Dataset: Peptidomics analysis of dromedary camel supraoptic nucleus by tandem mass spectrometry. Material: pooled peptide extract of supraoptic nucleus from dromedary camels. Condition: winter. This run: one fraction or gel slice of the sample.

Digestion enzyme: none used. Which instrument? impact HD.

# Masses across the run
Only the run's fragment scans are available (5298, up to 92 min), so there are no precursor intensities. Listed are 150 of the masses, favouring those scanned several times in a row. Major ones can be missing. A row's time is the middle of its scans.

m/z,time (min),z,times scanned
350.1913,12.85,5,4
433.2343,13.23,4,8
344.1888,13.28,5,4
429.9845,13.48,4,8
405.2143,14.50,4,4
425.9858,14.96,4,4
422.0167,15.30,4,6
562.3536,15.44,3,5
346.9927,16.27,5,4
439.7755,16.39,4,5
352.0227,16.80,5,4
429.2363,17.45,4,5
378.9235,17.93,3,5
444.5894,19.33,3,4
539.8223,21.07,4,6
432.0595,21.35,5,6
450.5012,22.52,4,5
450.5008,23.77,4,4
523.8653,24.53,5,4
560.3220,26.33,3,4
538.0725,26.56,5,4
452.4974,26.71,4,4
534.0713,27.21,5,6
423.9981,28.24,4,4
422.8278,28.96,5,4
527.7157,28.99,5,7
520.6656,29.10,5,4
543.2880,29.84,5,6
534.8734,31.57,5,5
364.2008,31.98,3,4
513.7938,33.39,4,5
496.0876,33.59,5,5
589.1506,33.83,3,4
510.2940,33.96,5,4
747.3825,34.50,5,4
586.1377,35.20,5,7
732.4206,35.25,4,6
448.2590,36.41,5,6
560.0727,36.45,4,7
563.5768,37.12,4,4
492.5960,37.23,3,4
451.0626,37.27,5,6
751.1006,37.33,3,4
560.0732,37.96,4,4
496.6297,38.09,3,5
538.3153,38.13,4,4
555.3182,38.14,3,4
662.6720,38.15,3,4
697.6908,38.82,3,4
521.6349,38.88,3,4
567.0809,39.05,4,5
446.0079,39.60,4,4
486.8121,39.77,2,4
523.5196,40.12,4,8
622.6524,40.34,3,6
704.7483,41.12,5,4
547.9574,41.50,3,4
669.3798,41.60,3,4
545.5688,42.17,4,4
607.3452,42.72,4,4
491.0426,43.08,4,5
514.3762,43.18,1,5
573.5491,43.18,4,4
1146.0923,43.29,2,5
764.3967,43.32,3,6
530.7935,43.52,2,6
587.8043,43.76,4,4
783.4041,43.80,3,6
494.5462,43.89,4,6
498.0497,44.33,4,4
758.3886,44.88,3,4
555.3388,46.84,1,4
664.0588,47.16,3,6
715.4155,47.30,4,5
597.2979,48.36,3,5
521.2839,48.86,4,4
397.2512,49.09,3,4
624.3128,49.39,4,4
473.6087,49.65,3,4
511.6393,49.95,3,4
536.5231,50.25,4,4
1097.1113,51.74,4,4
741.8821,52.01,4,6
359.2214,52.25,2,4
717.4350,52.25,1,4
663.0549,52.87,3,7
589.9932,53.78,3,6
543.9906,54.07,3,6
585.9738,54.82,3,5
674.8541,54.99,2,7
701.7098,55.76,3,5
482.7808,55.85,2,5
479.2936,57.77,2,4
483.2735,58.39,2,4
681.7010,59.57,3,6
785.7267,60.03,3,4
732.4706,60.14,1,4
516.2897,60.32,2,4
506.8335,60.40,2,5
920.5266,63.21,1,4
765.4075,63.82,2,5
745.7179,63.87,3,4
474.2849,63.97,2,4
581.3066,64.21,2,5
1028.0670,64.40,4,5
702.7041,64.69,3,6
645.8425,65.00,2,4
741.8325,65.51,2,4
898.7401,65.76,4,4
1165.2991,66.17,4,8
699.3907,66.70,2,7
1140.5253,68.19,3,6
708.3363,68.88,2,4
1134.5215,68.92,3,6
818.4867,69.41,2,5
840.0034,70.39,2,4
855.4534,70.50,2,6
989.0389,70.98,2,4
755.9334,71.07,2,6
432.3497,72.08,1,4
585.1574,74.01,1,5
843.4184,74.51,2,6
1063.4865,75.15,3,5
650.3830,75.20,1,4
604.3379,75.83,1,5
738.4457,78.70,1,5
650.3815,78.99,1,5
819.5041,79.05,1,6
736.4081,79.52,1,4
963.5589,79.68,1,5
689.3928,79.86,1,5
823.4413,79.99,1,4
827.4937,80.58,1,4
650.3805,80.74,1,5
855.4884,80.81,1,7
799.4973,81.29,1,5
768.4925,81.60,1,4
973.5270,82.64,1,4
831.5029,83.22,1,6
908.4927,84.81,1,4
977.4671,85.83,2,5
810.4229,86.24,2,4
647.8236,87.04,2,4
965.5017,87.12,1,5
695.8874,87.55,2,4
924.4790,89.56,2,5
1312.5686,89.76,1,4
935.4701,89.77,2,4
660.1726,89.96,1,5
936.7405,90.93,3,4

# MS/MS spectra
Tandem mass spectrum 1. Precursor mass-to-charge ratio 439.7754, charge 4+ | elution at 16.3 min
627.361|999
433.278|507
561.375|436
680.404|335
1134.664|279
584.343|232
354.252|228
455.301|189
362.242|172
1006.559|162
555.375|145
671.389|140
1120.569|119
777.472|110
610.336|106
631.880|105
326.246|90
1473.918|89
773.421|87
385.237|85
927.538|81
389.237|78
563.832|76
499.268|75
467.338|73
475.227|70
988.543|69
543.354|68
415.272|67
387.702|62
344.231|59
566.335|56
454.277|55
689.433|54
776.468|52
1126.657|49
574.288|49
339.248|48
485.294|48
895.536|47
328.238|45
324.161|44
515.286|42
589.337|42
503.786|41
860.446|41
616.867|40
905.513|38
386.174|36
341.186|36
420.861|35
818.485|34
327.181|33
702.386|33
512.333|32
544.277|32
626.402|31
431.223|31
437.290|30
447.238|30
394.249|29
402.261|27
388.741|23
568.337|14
Marked peaks: 433.278 -> y4, 561.375 -> y5, 680.404 -> y12++, 1134.664 -> y10, 584.343 -> int(PKKTE), 354.252 -> int(PKK), 455.301 -> int(PKKT), 362.242 -> y3, 1006.559 -> y9, 631.880 -> y11++, 326.246 -> int(VLL), 467.338 -> int(LPKK), 988.543 -> y9-H2O, 415.272 -> y4-H2O, 344.231 -> y3-H2O, 689.433 -> y6, 776.468 -> y7, 328.238 -> int(KAK), 503.786 -> y9++, 905.513 -> y8, 388.741 -> y7++
Shortlist:
1) AVLLPKKTESQKAKSK: 99%

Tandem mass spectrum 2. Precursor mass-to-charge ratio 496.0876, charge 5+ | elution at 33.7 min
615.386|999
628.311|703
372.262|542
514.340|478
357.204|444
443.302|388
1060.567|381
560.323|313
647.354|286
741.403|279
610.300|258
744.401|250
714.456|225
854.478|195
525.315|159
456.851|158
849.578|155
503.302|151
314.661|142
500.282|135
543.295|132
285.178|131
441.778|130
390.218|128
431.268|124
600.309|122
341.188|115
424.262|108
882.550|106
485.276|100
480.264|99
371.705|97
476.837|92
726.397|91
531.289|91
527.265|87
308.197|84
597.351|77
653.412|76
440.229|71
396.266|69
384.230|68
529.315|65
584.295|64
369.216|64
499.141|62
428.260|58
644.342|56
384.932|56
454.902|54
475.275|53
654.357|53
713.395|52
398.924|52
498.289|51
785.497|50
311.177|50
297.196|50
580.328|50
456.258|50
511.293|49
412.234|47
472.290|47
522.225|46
Marked peaks: 615.386 -> y6, 628.311 -> b6, 372.262 -> y3, 514.340 -> y5, 443.302 -> y4, 741.403 -> b7, 610.300 -> b6-H2O, 714.456 -> y7, 314.661 -> b6++, 543.295 -> int(REEK), 441.778 -> y9++, 341.188 -> int(TAAP), 882.550 -> y9, 527.265 -> b5, 308.197 -> y6++, 440.229 -> int(GPER), 396.266 -> int(KPAV), 369.216 -> int(PAVT), 785.497 -> y8, 297.196 -> int(KPA), 511.293 -> int(PAVTAA)
Shortlist:
1) SGPERTIPITREEKPAVTAAPKK: 90%

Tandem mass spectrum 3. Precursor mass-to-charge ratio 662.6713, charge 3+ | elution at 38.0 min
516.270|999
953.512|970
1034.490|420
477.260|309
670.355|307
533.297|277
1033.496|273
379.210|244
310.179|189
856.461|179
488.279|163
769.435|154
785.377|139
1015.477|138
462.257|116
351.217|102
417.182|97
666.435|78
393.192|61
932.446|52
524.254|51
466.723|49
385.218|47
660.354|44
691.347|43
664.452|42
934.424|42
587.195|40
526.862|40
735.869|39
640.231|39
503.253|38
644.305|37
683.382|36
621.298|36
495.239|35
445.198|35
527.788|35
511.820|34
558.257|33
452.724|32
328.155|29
Marked peaks: 516.270 -> b5, 953.512 -> y9, 477.260 -> y9++, 670.355 -> b7, 533.297 -> y5, 1033.496 -> b10, 379.210 -> b4, 856.461 -> y8, 488.279 -> a5, 769.435 -> y7, 785.377 -> b8, 1015.477 -> b10-H2O, 462.257 -> y4, 351.217 -> a4, 417.182 -> int(PGDF), 393.192 -> b8++, 932.446 -> b9, 466.723 -> b9++, 385.218 -> y7++, 735.869 -> y14++, 527.788 -> y10++
Shortlist:
1) VAAHHPGDFTPSVHASLDK: 99%

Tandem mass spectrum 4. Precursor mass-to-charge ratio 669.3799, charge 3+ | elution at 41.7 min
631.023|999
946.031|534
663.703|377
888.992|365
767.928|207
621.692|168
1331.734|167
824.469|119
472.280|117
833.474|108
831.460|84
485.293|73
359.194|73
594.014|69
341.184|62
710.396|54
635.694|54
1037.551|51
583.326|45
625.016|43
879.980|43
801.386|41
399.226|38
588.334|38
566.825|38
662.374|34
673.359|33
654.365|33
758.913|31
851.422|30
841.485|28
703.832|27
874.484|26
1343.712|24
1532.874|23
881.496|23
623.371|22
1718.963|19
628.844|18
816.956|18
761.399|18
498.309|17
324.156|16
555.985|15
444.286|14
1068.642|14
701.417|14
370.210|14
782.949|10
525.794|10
Marked peaks: 946.031 -> b16++, 663.703 -> p-NH3+++, 888.992 -> y15++, 767.928 -> y13++, 824.469 -> y14++, 472.280 -> b4, 833.474 -> b14++, 485.293 -> b9++, 359.194 -> b3, 341.184 -> y3, 710.396 -> y12-H2O++, 635.694 -> y16+++, 1037.551 -> y8, 583.326 -> y9++, 879.980 -> y15-H2O++, 566.825 -> b10++, 841.485 -> b8, 874.484 -> y7, 623.371 -> b11++, 761.399 -> y6, 498.309 -> int(PSGKK), 324.156 -> y3-NH3, 444.286 -> a4, 701.417 -> b12++, 370.210 -> int(PSGK), 782.949 -> b13++
Shortlist:
1) TKELPSGKKYLRYTPQP: 99%

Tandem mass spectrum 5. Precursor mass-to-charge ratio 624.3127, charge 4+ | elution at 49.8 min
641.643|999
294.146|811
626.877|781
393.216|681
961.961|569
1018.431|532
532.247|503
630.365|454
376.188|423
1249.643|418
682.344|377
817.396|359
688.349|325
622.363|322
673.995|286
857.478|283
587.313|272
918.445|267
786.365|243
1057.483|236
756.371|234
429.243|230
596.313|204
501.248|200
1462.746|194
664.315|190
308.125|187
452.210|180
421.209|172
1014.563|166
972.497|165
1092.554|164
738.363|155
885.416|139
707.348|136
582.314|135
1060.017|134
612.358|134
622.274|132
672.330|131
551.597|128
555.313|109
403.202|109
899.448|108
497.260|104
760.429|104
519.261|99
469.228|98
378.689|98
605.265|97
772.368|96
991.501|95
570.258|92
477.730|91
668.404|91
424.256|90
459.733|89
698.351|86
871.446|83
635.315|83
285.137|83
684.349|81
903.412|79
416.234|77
Marked peaks: 532.247 -> y5, 682.344 -> b12++, 817.396 -> y7, 688.349 -> y6, 587.313 -> b10-H2O++, 918.445 -> y8, 596.313 -> b10++, 501.248 -> b4, 1462.746 -> b13, 664.315 -> b5, 1092.554 -> b9, 991.501 -> b8, 459.733 -> y8++
Shortlist:
1) IYSHYKQATVGDVNTERPGMLD: 99%

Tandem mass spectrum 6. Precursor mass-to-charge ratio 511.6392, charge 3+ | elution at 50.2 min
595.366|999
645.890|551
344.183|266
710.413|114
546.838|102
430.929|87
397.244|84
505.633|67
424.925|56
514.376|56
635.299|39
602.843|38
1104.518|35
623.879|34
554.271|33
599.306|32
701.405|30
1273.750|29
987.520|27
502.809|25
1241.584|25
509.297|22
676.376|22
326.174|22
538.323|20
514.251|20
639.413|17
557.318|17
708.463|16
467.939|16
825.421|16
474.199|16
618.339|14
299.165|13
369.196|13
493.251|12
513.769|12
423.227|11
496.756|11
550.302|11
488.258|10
Marked peaks: 595.366 -> y11++, 645.890 -> y12++, 344.183 -> b3, 710.413 -> y13++, 546.838 -> y10++, 430.929 -> y12+++, 397.244 -> y11+++, 505.633 -> p-H2O+++, 701.405 -> b13++, 1273.750 -> y12-NH3, 502.809 -> y9-NH3++, 326.174 -> b3-H2O, 538.323 -> y10-NH3++, 423.227 -> b4-H2O
Shortlist:
1) LETPAPQAPARRLL: 90%

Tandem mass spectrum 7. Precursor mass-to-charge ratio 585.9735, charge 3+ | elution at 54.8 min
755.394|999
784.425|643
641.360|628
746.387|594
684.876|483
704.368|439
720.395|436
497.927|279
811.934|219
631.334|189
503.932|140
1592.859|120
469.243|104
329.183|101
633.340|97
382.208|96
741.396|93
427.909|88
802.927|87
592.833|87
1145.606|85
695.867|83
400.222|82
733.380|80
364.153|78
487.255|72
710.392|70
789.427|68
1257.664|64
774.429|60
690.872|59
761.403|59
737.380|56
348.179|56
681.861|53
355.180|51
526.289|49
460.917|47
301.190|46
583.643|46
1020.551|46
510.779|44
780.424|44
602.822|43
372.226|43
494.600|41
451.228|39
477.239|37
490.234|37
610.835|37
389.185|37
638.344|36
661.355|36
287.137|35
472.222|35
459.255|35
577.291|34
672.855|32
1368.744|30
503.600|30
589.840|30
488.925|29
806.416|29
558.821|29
Marked peaks: 755.394 -> b14++, 746.387 -> b14-H2O++, 704.368 -> b6, 811.934 -> b15++, 631.334 -> b12++, 633.340 -> b5, 802.927 -> b15-H2O++, 695.867 -> b13-H2O++, 364.153 -> b3, 761.403 -> y14++, 348.179 -> y3, 1020.551 -> b9, 510.779 -> b9++, 602.822 -> b11++, 477.239 -> b4, 490.234 -> int(PSGFT), 389.185 -> int(PSGF)
Shortlist:
1) YAELRAKSTPSGFTLD: 99%

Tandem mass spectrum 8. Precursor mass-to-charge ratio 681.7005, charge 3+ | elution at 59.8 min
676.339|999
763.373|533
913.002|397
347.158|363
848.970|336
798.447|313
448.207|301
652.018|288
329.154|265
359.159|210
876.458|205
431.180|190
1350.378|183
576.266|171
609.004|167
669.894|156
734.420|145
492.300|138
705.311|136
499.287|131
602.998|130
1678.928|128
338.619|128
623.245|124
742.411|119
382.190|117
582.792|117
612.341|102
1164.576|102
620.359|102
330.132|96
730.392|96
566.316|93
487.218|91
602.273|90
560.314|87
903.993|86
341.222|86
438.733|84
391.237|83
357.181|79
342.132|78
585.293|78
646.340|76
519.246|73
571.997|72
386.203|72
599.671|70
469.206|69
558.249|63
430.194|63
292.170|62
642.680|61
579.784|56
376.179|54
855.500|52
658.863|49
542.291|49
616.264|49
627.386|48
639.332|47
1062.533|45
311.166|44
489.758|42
Marked peaks: 913.002 -> b17++, 347.158 -> y3, 848.970 -> b16++, 798.447 -> b15++, 448.207 -> y4, 359.159 -> int(TQE), 431.180 -> y4-NH3, 576.266 -> y6, 669.894 -> b12++, 734.420 -> b13++, 492.300 -> b9++, 705.311 -> y7, 499.287 -> b5, 1678.928 -> b16-H2O, 742.411 -> b7, 620.359 -> b11++, 330.132 -> y3-NH3, 903.993 -> b17-H2O++, 357.181 -> int(QVE), 519.246 -> y5, 386.203 -> b4, 558.249 -> y6-H2O, 430.194 -> y4-H2O, 855.500 -> b8, 627.386 -> b6
Shortlist:
1) (ac)-ASKGLKDLKQQVEGATQEA: 65%
2) ASK(ac)GLKDLKQQVEGATQEA: 25%
Too few site-determining ions to place the modification firmly.

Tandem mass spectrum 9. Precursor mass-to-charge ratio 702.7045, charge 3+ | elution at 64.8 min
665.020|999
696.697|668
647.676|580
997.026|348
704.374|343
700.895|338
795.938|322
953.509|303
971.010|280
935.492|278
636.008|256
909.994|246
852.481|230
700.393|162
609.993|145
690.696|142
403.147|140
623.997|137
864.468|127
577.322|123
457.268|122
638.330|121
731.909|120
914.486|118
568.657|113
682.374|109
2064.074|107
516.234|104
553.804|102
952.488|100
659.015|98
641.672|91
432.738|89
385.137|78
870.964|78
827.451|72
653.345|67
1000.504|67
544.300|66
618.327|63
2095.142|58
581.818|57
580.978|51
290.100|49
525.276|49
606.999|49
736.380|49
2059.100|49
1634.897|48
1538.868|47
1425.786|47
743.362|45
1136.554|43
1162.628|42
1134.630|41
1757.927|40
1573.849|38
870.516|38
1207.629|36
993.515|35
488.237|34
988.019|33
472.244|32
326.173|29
Marked peaks: 665.020 -> y18+++, 696.697 -> p-H2O+++, 997.026 -> y18++, 795.938 -> y14++, 953.509 -> y17++, 971.010 -> b18++, 935.492 -> b17++, 636.008 -> y17+++, 909.994 -> y16++, 852.481 -> y15++, 403.147 -> b4, 864.468 -> y8, 731.909 -> y13++, 682.374 -> y12++, 516.234 -> b5, 553.804 -> y10++, 432.738 -> y8++, 385.137 -> b4-H2O, 1000.504 -> b9, 618.327 -> y11++, 290.100 -> int(SSD), 606.999 -> y16+++, 736.380 -> y7, 743.362 -> b7, 1573.849 -> y14-NH3, 993.515 -> y9, 488.237 -> a5, 988.019 -> y18-H2O++
Shortlist:
1) (ac)-ASSDIQVKELEKRASGQAF: 99%

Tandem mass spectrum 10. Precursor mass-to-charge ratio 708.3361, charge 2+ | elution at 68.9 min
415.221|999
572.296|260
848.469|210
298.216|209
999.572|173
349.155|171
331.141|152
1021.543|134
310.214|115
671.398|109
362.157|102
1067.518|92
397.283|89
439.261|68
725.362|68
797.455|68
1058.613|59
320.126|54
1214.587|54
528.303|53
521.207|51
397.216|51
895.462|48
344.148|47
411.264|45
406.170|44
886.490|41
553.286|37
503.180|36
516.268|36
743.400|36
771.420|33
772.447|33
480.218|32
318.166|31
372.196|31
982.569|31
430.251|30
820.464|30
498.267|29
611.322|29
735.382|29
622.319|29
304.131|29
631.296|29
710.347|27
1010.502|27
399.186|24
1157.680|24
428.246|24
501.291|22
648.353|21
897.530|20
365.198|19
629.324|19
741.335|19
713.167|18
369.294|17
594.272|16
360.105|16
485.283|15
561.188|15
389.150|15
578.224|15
Marked peaks: 349.155 -> b3, 331.141 -> b3-H2O, 1067.518 -> y10, 725.362 -> y6, 1214.587 -> y11, 521.207 -> b5, 895.462 -> y8, 344.148 -> y3-NH3, 406.170 -> b4, 503.180 -> b5-H2O, 611.322 -> y5, 1010.502 -> y9, 561.188 -> b6-NH3, 389.150 -> b4-NH3, 578.224 -> b6
Shortlist:
1) NSFGDGLNHLDNL: 99%

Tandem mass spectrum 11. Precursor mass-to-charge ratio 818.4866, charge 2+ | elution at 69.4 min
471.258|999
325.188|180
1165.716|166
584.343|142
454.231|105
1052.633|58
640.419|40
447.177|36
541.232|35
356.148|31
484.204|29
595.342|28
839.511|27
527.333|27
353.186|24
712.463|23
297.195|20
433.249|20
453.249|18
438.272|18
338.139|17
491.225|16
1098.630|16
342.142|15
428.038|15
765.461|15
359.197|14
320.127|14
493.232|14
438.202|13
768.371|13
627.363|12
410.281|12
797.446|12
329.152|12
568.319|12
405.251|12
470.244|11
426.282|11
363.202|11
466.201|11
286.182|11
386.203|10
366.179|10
Marked peaks: 471.258 -> y4, 325.188 -> int(LPN), 1165.716 -> b12, 584.343 -> y5, 454.231 -> y4-NH3, 1052.633 -> b11, 640.419 -> b6, 839.511 -> b8, 527.333 -> b5, 453.249 -> y4-H2O, 438.272 -> int(LPNI), 797.446 -> y8, 426.282 -> b4
Shortlist:
1) LGRVTIAQGGVLPNIQ: 90%

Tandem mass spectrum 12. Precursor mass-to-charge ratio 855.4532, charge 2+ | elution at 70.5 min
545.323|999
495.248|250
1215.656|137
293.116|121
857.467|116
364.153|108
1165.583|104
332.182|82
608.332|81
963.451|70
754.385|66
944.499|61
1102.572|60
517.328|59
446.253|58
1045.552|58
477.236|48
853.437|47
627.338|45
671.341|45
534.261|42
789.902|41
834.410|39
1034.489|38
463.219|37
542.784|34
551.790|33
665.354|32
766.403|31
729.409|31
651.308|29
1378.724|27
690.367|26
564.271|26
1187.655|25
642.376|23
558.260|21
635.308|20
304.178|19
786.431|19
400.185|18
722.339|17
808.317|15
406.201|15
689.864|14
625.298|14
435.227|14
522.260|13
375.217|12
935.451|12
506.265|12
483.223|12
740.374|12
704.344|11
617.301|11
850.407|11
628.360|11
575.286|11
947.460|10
Marked peaks: 545.323 -> b5, 495.248 -> y4, 1215.656 -> b13, 293.116 -> int(YE), 857.467 -> b9, 364.153 -> int(YEA), 1165.583 -> y12, 332.182 -> y3, 608.332 -> y5, 754.385 -> b15++, 944.499 -> b10, 1102.572 -> b12, 517.328 -> a5, 446.253 -> b4, 1045.552 -> b11, 477.236 -> y4-H2O, 853.437 -> y8, 789.902 -> b16++, 463.219 -> int(GIYE), 542.784 -> b12-H2O++, 551.790 -> b12++, 665.354 -> y6, 766.403 -> y7, 729.409 -> b7, 1378.724 -> b14, 1187.655 -> a13, 642.376 -> b6, 304.178 -> b2, 786.431 -> b8, 400.185 -> int(PSGAS), 406.201 -> int(IYE), 689.864 -> b14++, 435.227 -> int(TGIY), 375.217 -> b3
Shortlist:
1) FRAAVPSGASTGIYEAL: 99%

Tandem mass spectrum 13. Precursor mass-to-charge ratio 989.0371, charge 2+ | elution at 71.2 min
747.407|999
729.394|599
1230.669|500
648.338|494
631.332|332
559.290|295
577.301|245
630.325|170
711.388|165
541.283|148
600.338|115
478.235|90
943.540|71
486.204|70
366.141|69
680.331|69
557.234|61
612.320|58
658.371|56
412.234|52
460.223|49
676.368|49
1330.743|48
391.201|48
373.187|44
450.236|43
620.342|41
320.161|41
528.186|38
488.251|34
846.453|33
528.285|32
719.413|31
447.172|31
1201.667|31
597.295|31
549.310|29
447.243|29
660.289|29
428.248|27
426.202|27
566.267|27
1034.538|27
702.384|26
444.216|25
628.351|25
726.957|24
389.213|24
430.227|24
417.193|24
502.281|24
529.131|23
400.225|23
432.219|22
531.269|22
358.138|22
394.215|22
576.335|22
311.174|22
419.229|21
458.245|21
Marked peaks: 747.407 -> b8, 729.394 -> b8-H2O, 1230.669 -> y12, 648.338 -> b7, 631.332 -> y6, 559.290 -> b6-H2O, 577.301 -> b6, 630.325 -> b7-H2O, 600.338 -> int(PVSTSK), 478.235 -> b5, 943.540 -> b10, 460.223 -> b5-H2O, 391.201 -> b4, 373.187 -> b4-H2O, 450.236 -> a5, 620.342 -> a7, 320.161 -> b3, 846.453 -> y8, 719.413 -> a8, 447.243 -> y4, 1034.538 -> y10
Shortlist:
1) FATASVAVPVSTSKPSSDLL: 99%

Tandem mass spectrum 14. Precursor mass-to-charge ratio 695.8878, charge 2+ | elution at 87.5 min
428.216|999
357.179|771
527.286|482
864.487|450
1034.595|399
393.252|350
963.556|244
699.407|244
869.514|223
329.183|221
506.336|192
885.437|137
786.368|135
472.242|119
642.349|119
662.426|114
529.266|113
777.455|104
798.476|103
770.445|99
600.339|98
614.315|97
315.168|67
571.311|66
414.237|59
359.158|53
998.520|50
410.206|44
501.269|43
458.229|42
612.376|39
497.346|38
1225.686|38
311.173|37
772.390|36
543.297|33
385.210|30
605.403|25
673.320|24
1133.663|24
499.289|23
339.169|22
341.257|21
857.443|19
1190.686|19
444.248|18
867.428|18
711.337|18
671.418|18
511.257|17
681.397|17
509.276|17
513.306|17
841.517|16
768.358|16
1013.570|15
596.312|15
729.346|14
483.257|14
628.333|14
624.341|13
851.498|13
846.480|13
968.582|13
Marked peaks: 428.216 -> b5, 357.179 -> b4, 527.286 -> b6, 864.487 -> y8, 1034.595 -> y10, 393.252 -> y3, 963.556 -> y9, 329.183 -> a4, 506.336 -> y4, 885.437 -> b10, 786.368 -> b9, 662.426 -> y6, 777.455 -> y7, 614.315 -> b7, 315.168 -> int(SGVA), 359.158 -> int(VSDG), 998.520 -> b11, 410.206 -> b5-H2O, 1225.686 -> b13, 385.210 -> int(DGVI), 605.403 -> y5, 1133.663 -> y11, 499.289 -> a6, 339.169 -> b4-H2O, 341.257 -> int(VIK), 857.443 -> a10, 1190.686 -> y12, 867.428 -> b10-H2O, 711.337 -> b8-H2O, 509.276 -> b6-H2O, 768.358 -> b9-H2O, 596.312 -> b7-H2O, 729.346 -> b8, 846.480 -> y8-H2O
Shortlist:
1) (ac)-ASGVAVSDGVIKVF: 99%

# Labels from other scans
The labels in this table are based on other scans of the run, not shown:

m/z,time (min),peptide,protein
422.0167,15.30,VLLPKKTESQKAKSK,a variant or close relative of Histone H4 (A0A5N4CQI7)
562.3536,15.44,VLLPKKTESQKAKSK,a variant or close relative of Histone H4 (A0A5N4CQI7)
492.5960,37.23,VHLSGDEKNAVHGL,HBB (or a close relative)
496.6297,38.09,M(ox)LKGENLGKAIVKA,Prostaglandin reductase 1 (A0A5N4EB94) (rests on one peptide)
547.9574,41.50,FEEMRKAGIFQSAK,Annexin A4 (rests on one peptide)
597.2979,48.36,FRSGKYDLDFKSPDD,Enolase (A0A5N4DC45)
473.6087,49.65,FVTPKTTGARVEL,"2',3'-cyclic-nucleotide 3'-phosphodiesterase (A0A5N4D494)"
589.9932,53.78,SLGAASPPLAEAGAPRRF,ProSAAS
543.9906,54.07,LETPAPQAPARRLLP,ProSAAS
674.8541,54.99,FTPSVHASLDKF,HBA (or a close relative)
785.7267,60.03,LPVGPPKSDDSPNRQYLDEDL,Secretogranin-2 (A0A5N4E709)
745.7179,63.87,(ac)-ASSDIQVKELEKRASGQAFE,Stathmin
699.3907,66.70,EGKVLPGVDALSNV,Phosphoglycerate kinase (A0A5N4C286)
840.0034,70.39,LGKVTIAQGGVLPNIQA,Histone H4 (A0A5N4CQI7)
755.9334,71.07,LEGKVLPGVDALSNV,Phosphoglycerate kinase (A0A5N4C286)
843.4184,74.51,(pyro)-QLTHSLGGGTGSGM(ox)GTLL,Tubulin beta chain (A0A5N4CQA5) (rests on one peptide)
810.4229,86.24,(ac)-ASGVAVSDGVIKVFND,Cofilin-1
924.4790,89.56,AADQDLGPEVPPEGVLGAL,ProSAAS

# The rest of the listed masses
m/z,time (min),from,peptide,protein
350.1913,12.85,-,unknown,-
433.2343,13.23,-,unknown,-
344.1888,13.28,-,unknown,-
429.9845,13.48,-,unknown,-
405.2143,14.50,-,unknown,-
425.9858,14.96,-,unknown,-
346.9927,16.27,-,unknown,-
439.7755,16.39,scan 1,AVLLPKKTESQKAKSK,a variant or close relative of Histone H4 (A0A5N4CQI7)
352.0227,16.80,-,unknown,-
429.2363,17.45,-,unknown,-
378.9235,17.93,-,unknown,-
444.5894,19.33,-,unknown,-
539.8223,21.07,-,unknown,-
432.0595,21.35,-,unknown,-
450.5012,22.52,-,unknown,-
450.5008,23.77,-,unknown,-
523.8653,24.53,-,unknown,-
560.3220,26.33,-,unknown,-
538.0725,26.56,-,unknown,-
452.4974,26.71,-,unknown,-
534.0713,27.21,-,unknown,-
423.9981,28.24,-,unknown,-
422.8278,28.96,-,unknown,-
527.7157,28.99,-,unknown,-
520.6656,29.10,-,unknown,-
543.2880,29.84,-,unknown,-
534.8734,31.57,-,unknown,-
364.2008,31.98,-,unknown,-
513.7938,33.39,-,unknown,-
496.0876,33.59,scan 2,SGPERTIPITREEKPAVTAAPKK,Alpha-crystallin B chain (A0A5N4C7R6)
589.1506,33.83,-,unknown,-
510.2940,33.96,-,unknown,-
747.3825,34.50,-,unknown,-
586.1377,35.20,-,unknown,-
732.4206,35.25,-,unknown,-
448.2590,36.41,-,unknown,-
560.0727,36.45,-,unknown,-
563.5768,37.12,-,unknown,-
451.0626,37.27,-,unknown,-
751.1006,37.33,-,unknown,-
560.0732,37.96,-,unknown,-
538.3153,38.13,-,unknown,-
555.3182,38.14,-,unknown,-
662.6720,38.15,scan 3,VAAHHPGDFTPSVHASLDK,HBA (or a close relative)
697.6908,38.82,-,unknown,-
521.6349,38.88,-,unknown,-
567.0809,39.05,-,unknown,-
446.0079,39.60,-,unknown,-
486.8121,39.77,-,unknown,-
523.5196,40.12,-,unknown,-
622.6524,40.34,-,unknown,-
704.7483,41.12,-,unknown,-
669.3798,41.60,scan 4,TKELPSGKKYLRYTPQP,Peroxiredoxin-6 (A0A5N4CNM0)
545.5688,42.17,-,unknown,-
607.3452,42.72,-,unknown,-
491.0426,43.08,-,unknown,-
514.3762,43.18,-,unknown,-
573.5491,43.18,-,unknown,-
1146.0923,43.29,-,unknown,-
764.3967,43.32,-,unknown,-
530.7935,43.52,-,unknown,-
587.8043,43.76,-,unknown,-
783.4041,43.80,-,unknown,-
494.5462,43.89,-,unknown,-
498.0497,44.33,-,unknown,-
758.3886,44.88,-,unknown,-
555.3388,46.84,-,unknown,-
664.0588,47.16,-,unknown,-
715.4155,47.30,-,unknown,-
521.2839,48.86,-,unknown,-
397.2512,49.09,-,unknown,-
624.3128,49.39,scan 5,IYSHYKQATVGDVNTERPGMLD,Acyl-CoA-binding protein (A0A5N4E7I5)
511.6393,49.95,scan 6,LETPAPQAPARRLL,ProSAAS
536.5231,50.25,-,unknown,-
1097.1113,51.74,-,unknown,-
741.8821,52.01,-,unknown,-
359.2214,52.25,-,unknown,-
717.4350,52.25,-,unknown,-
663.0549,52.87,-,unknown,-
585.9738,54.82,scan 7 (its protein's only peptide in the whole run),YAELRAKSTPSGFTLD,Creatine kinase B-type (A0A5N4E2R9) (rests on one peptide)
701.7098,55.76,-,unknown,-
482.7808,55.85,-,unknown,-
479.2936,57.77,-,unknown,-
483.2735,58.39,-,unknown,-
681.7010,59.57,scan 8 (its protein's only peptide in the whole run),(ac)-ASKGLKDLKQQVEGATQEA (site uncertain),Adipogenesis regulatory factor (A0A5N4DJ89) (rests on one peptide)
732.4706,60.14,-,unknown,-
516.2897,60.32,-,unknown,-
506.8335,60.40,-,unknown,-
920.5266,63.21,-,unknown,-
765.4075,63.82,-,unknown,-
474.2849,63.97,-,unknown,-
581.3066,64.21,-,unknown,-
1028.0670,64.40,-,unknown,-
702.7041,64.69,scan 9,(ac)-ASSDIQVKELEKRASGQAF,Stathmin
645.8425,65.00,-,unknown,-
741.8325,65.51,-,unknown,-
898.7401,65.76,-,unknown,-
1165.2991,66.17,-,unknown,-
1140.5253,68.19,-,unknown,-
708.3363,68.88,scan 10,NSFGDGLNHLDNL,HBB (or a close relative)
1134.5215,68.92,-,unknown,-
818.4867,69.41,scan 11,LGRVTIAQGGVLPNIQ,Histone H2A (A0A5N4ECK2)
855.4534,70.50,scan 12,FRAAVPSGASTGIYEAL,Enolase (A0A5N4DC45)
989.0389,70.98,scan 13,FATASVAVPVSTSKPSSDLL,Clathrin coat assembly protein AP180 (A0A5N4DX53)
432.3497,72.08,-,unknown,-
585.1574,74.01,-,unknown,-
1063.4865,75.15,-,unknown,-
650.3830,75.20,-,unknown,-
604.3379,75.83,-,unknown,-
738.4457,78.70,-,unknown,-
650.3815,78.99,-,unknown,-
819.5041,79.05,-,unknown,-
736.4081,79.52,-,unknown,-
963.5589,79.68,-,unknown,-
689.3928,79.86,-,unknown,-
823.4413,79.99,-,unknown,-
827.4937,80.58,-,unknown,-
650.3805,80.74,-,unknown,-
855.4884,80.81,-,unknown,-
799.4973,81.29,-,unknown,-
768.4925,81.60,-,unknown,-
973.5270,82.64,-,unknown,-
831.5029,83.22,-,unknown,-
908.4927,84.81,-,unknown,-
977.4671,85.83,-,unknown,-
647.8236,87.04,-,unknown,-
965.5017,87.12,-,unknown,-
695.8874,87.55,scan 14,(ac)-ASGVAVSDGVIKVF,Cofilin-1
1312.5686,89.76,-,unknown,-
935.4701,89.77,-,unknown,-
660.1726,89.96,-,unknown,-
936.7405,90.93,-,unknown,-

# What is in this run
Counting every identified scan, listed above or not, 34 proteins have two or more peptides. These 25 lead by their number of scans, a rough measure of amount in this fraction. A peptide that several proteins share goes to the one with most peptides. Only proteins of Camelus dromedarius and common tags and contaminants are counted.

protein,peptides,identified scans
"Hemoglobin subunit alpha (HBA, P63106)",16,80
"Histone H4 (Cadr_000022263, A0A5N4CQI7)",5,25
"Acyl-CoA-binding protein (Cadr_000006694, A0A5N4E7I5)",5,23
"Phosphoglycerate kinase (Cadr_000003108, A0A5N4C286)",5,20
"Hemoglobin subunit beta (HBB, P68231)",3,19
"Enolase (Cadr_000013178, A0A5N4DC45)",7,18
"ProSAAS (ProSAAS, A0A5N4C195)",4,15
"2',3'-cyclic-nucleotide 3'-phosphodiesterase (Cadr_000019595, A0A5N4D494)",4,12
"Cathepsin D (Cadr_000030493, A0A5N4BY99)",2,9
"Cofilin-1 (Cofilin-1, A0A5N4BXP5)",2,9
"Large ribosomal subunit protein eL31 (Cadr_000006005, A0A5N4E2N9)",2,9
"Complexin-1 (Cadr_000002409, A0A5N4EI57)",2,9
"Amino acid transporter heavy chain SLC3A2 (Cadr_000014313, A0A5N4DNW8)",3,8
"Alpha-crystallin B chain (Cadr_000028992, A0A5N4C7R6)",2,8
"Phosphatidylethanolamine-binding protein 1 (Cadr_000028068, A0A5N4C8W3)",2,8
"Clathrin coat assembly protein AP180 (Cadr_000009975, A0A5N4DX53)",3,7
"Histone H2A (Cadr_000005098, A0A5N4ECK2)",2,7
"Peroxiredoxin-6 (Cadr_000024370, A0A5N4CNM0)",3,6
"Stathmin (Stathmin, A0A5N4DD87)",2,5
"Microtubule-associated protein 4 (Cadr_000020284, A0A5N4D0H6)",2,4
"Alpha-internexin (Cadr_000009493, A0A5N4DI42)",2,4
"Synaptotagmin (Cadr_000023010, A0A5N4CJF3)",2,4
"Isocitrate dehydrogenase [NAD] subunit alpha, mitochondrial (Cadr_000026207, A0A5N4CE67)",2,4
"PRA1 family protein (Cadr_000020569, A0A5N4CYR8)",2,4
"Aconitate hydratase, mitochondrial (Cadr_000017498, A0A5N4DGL4)",2,3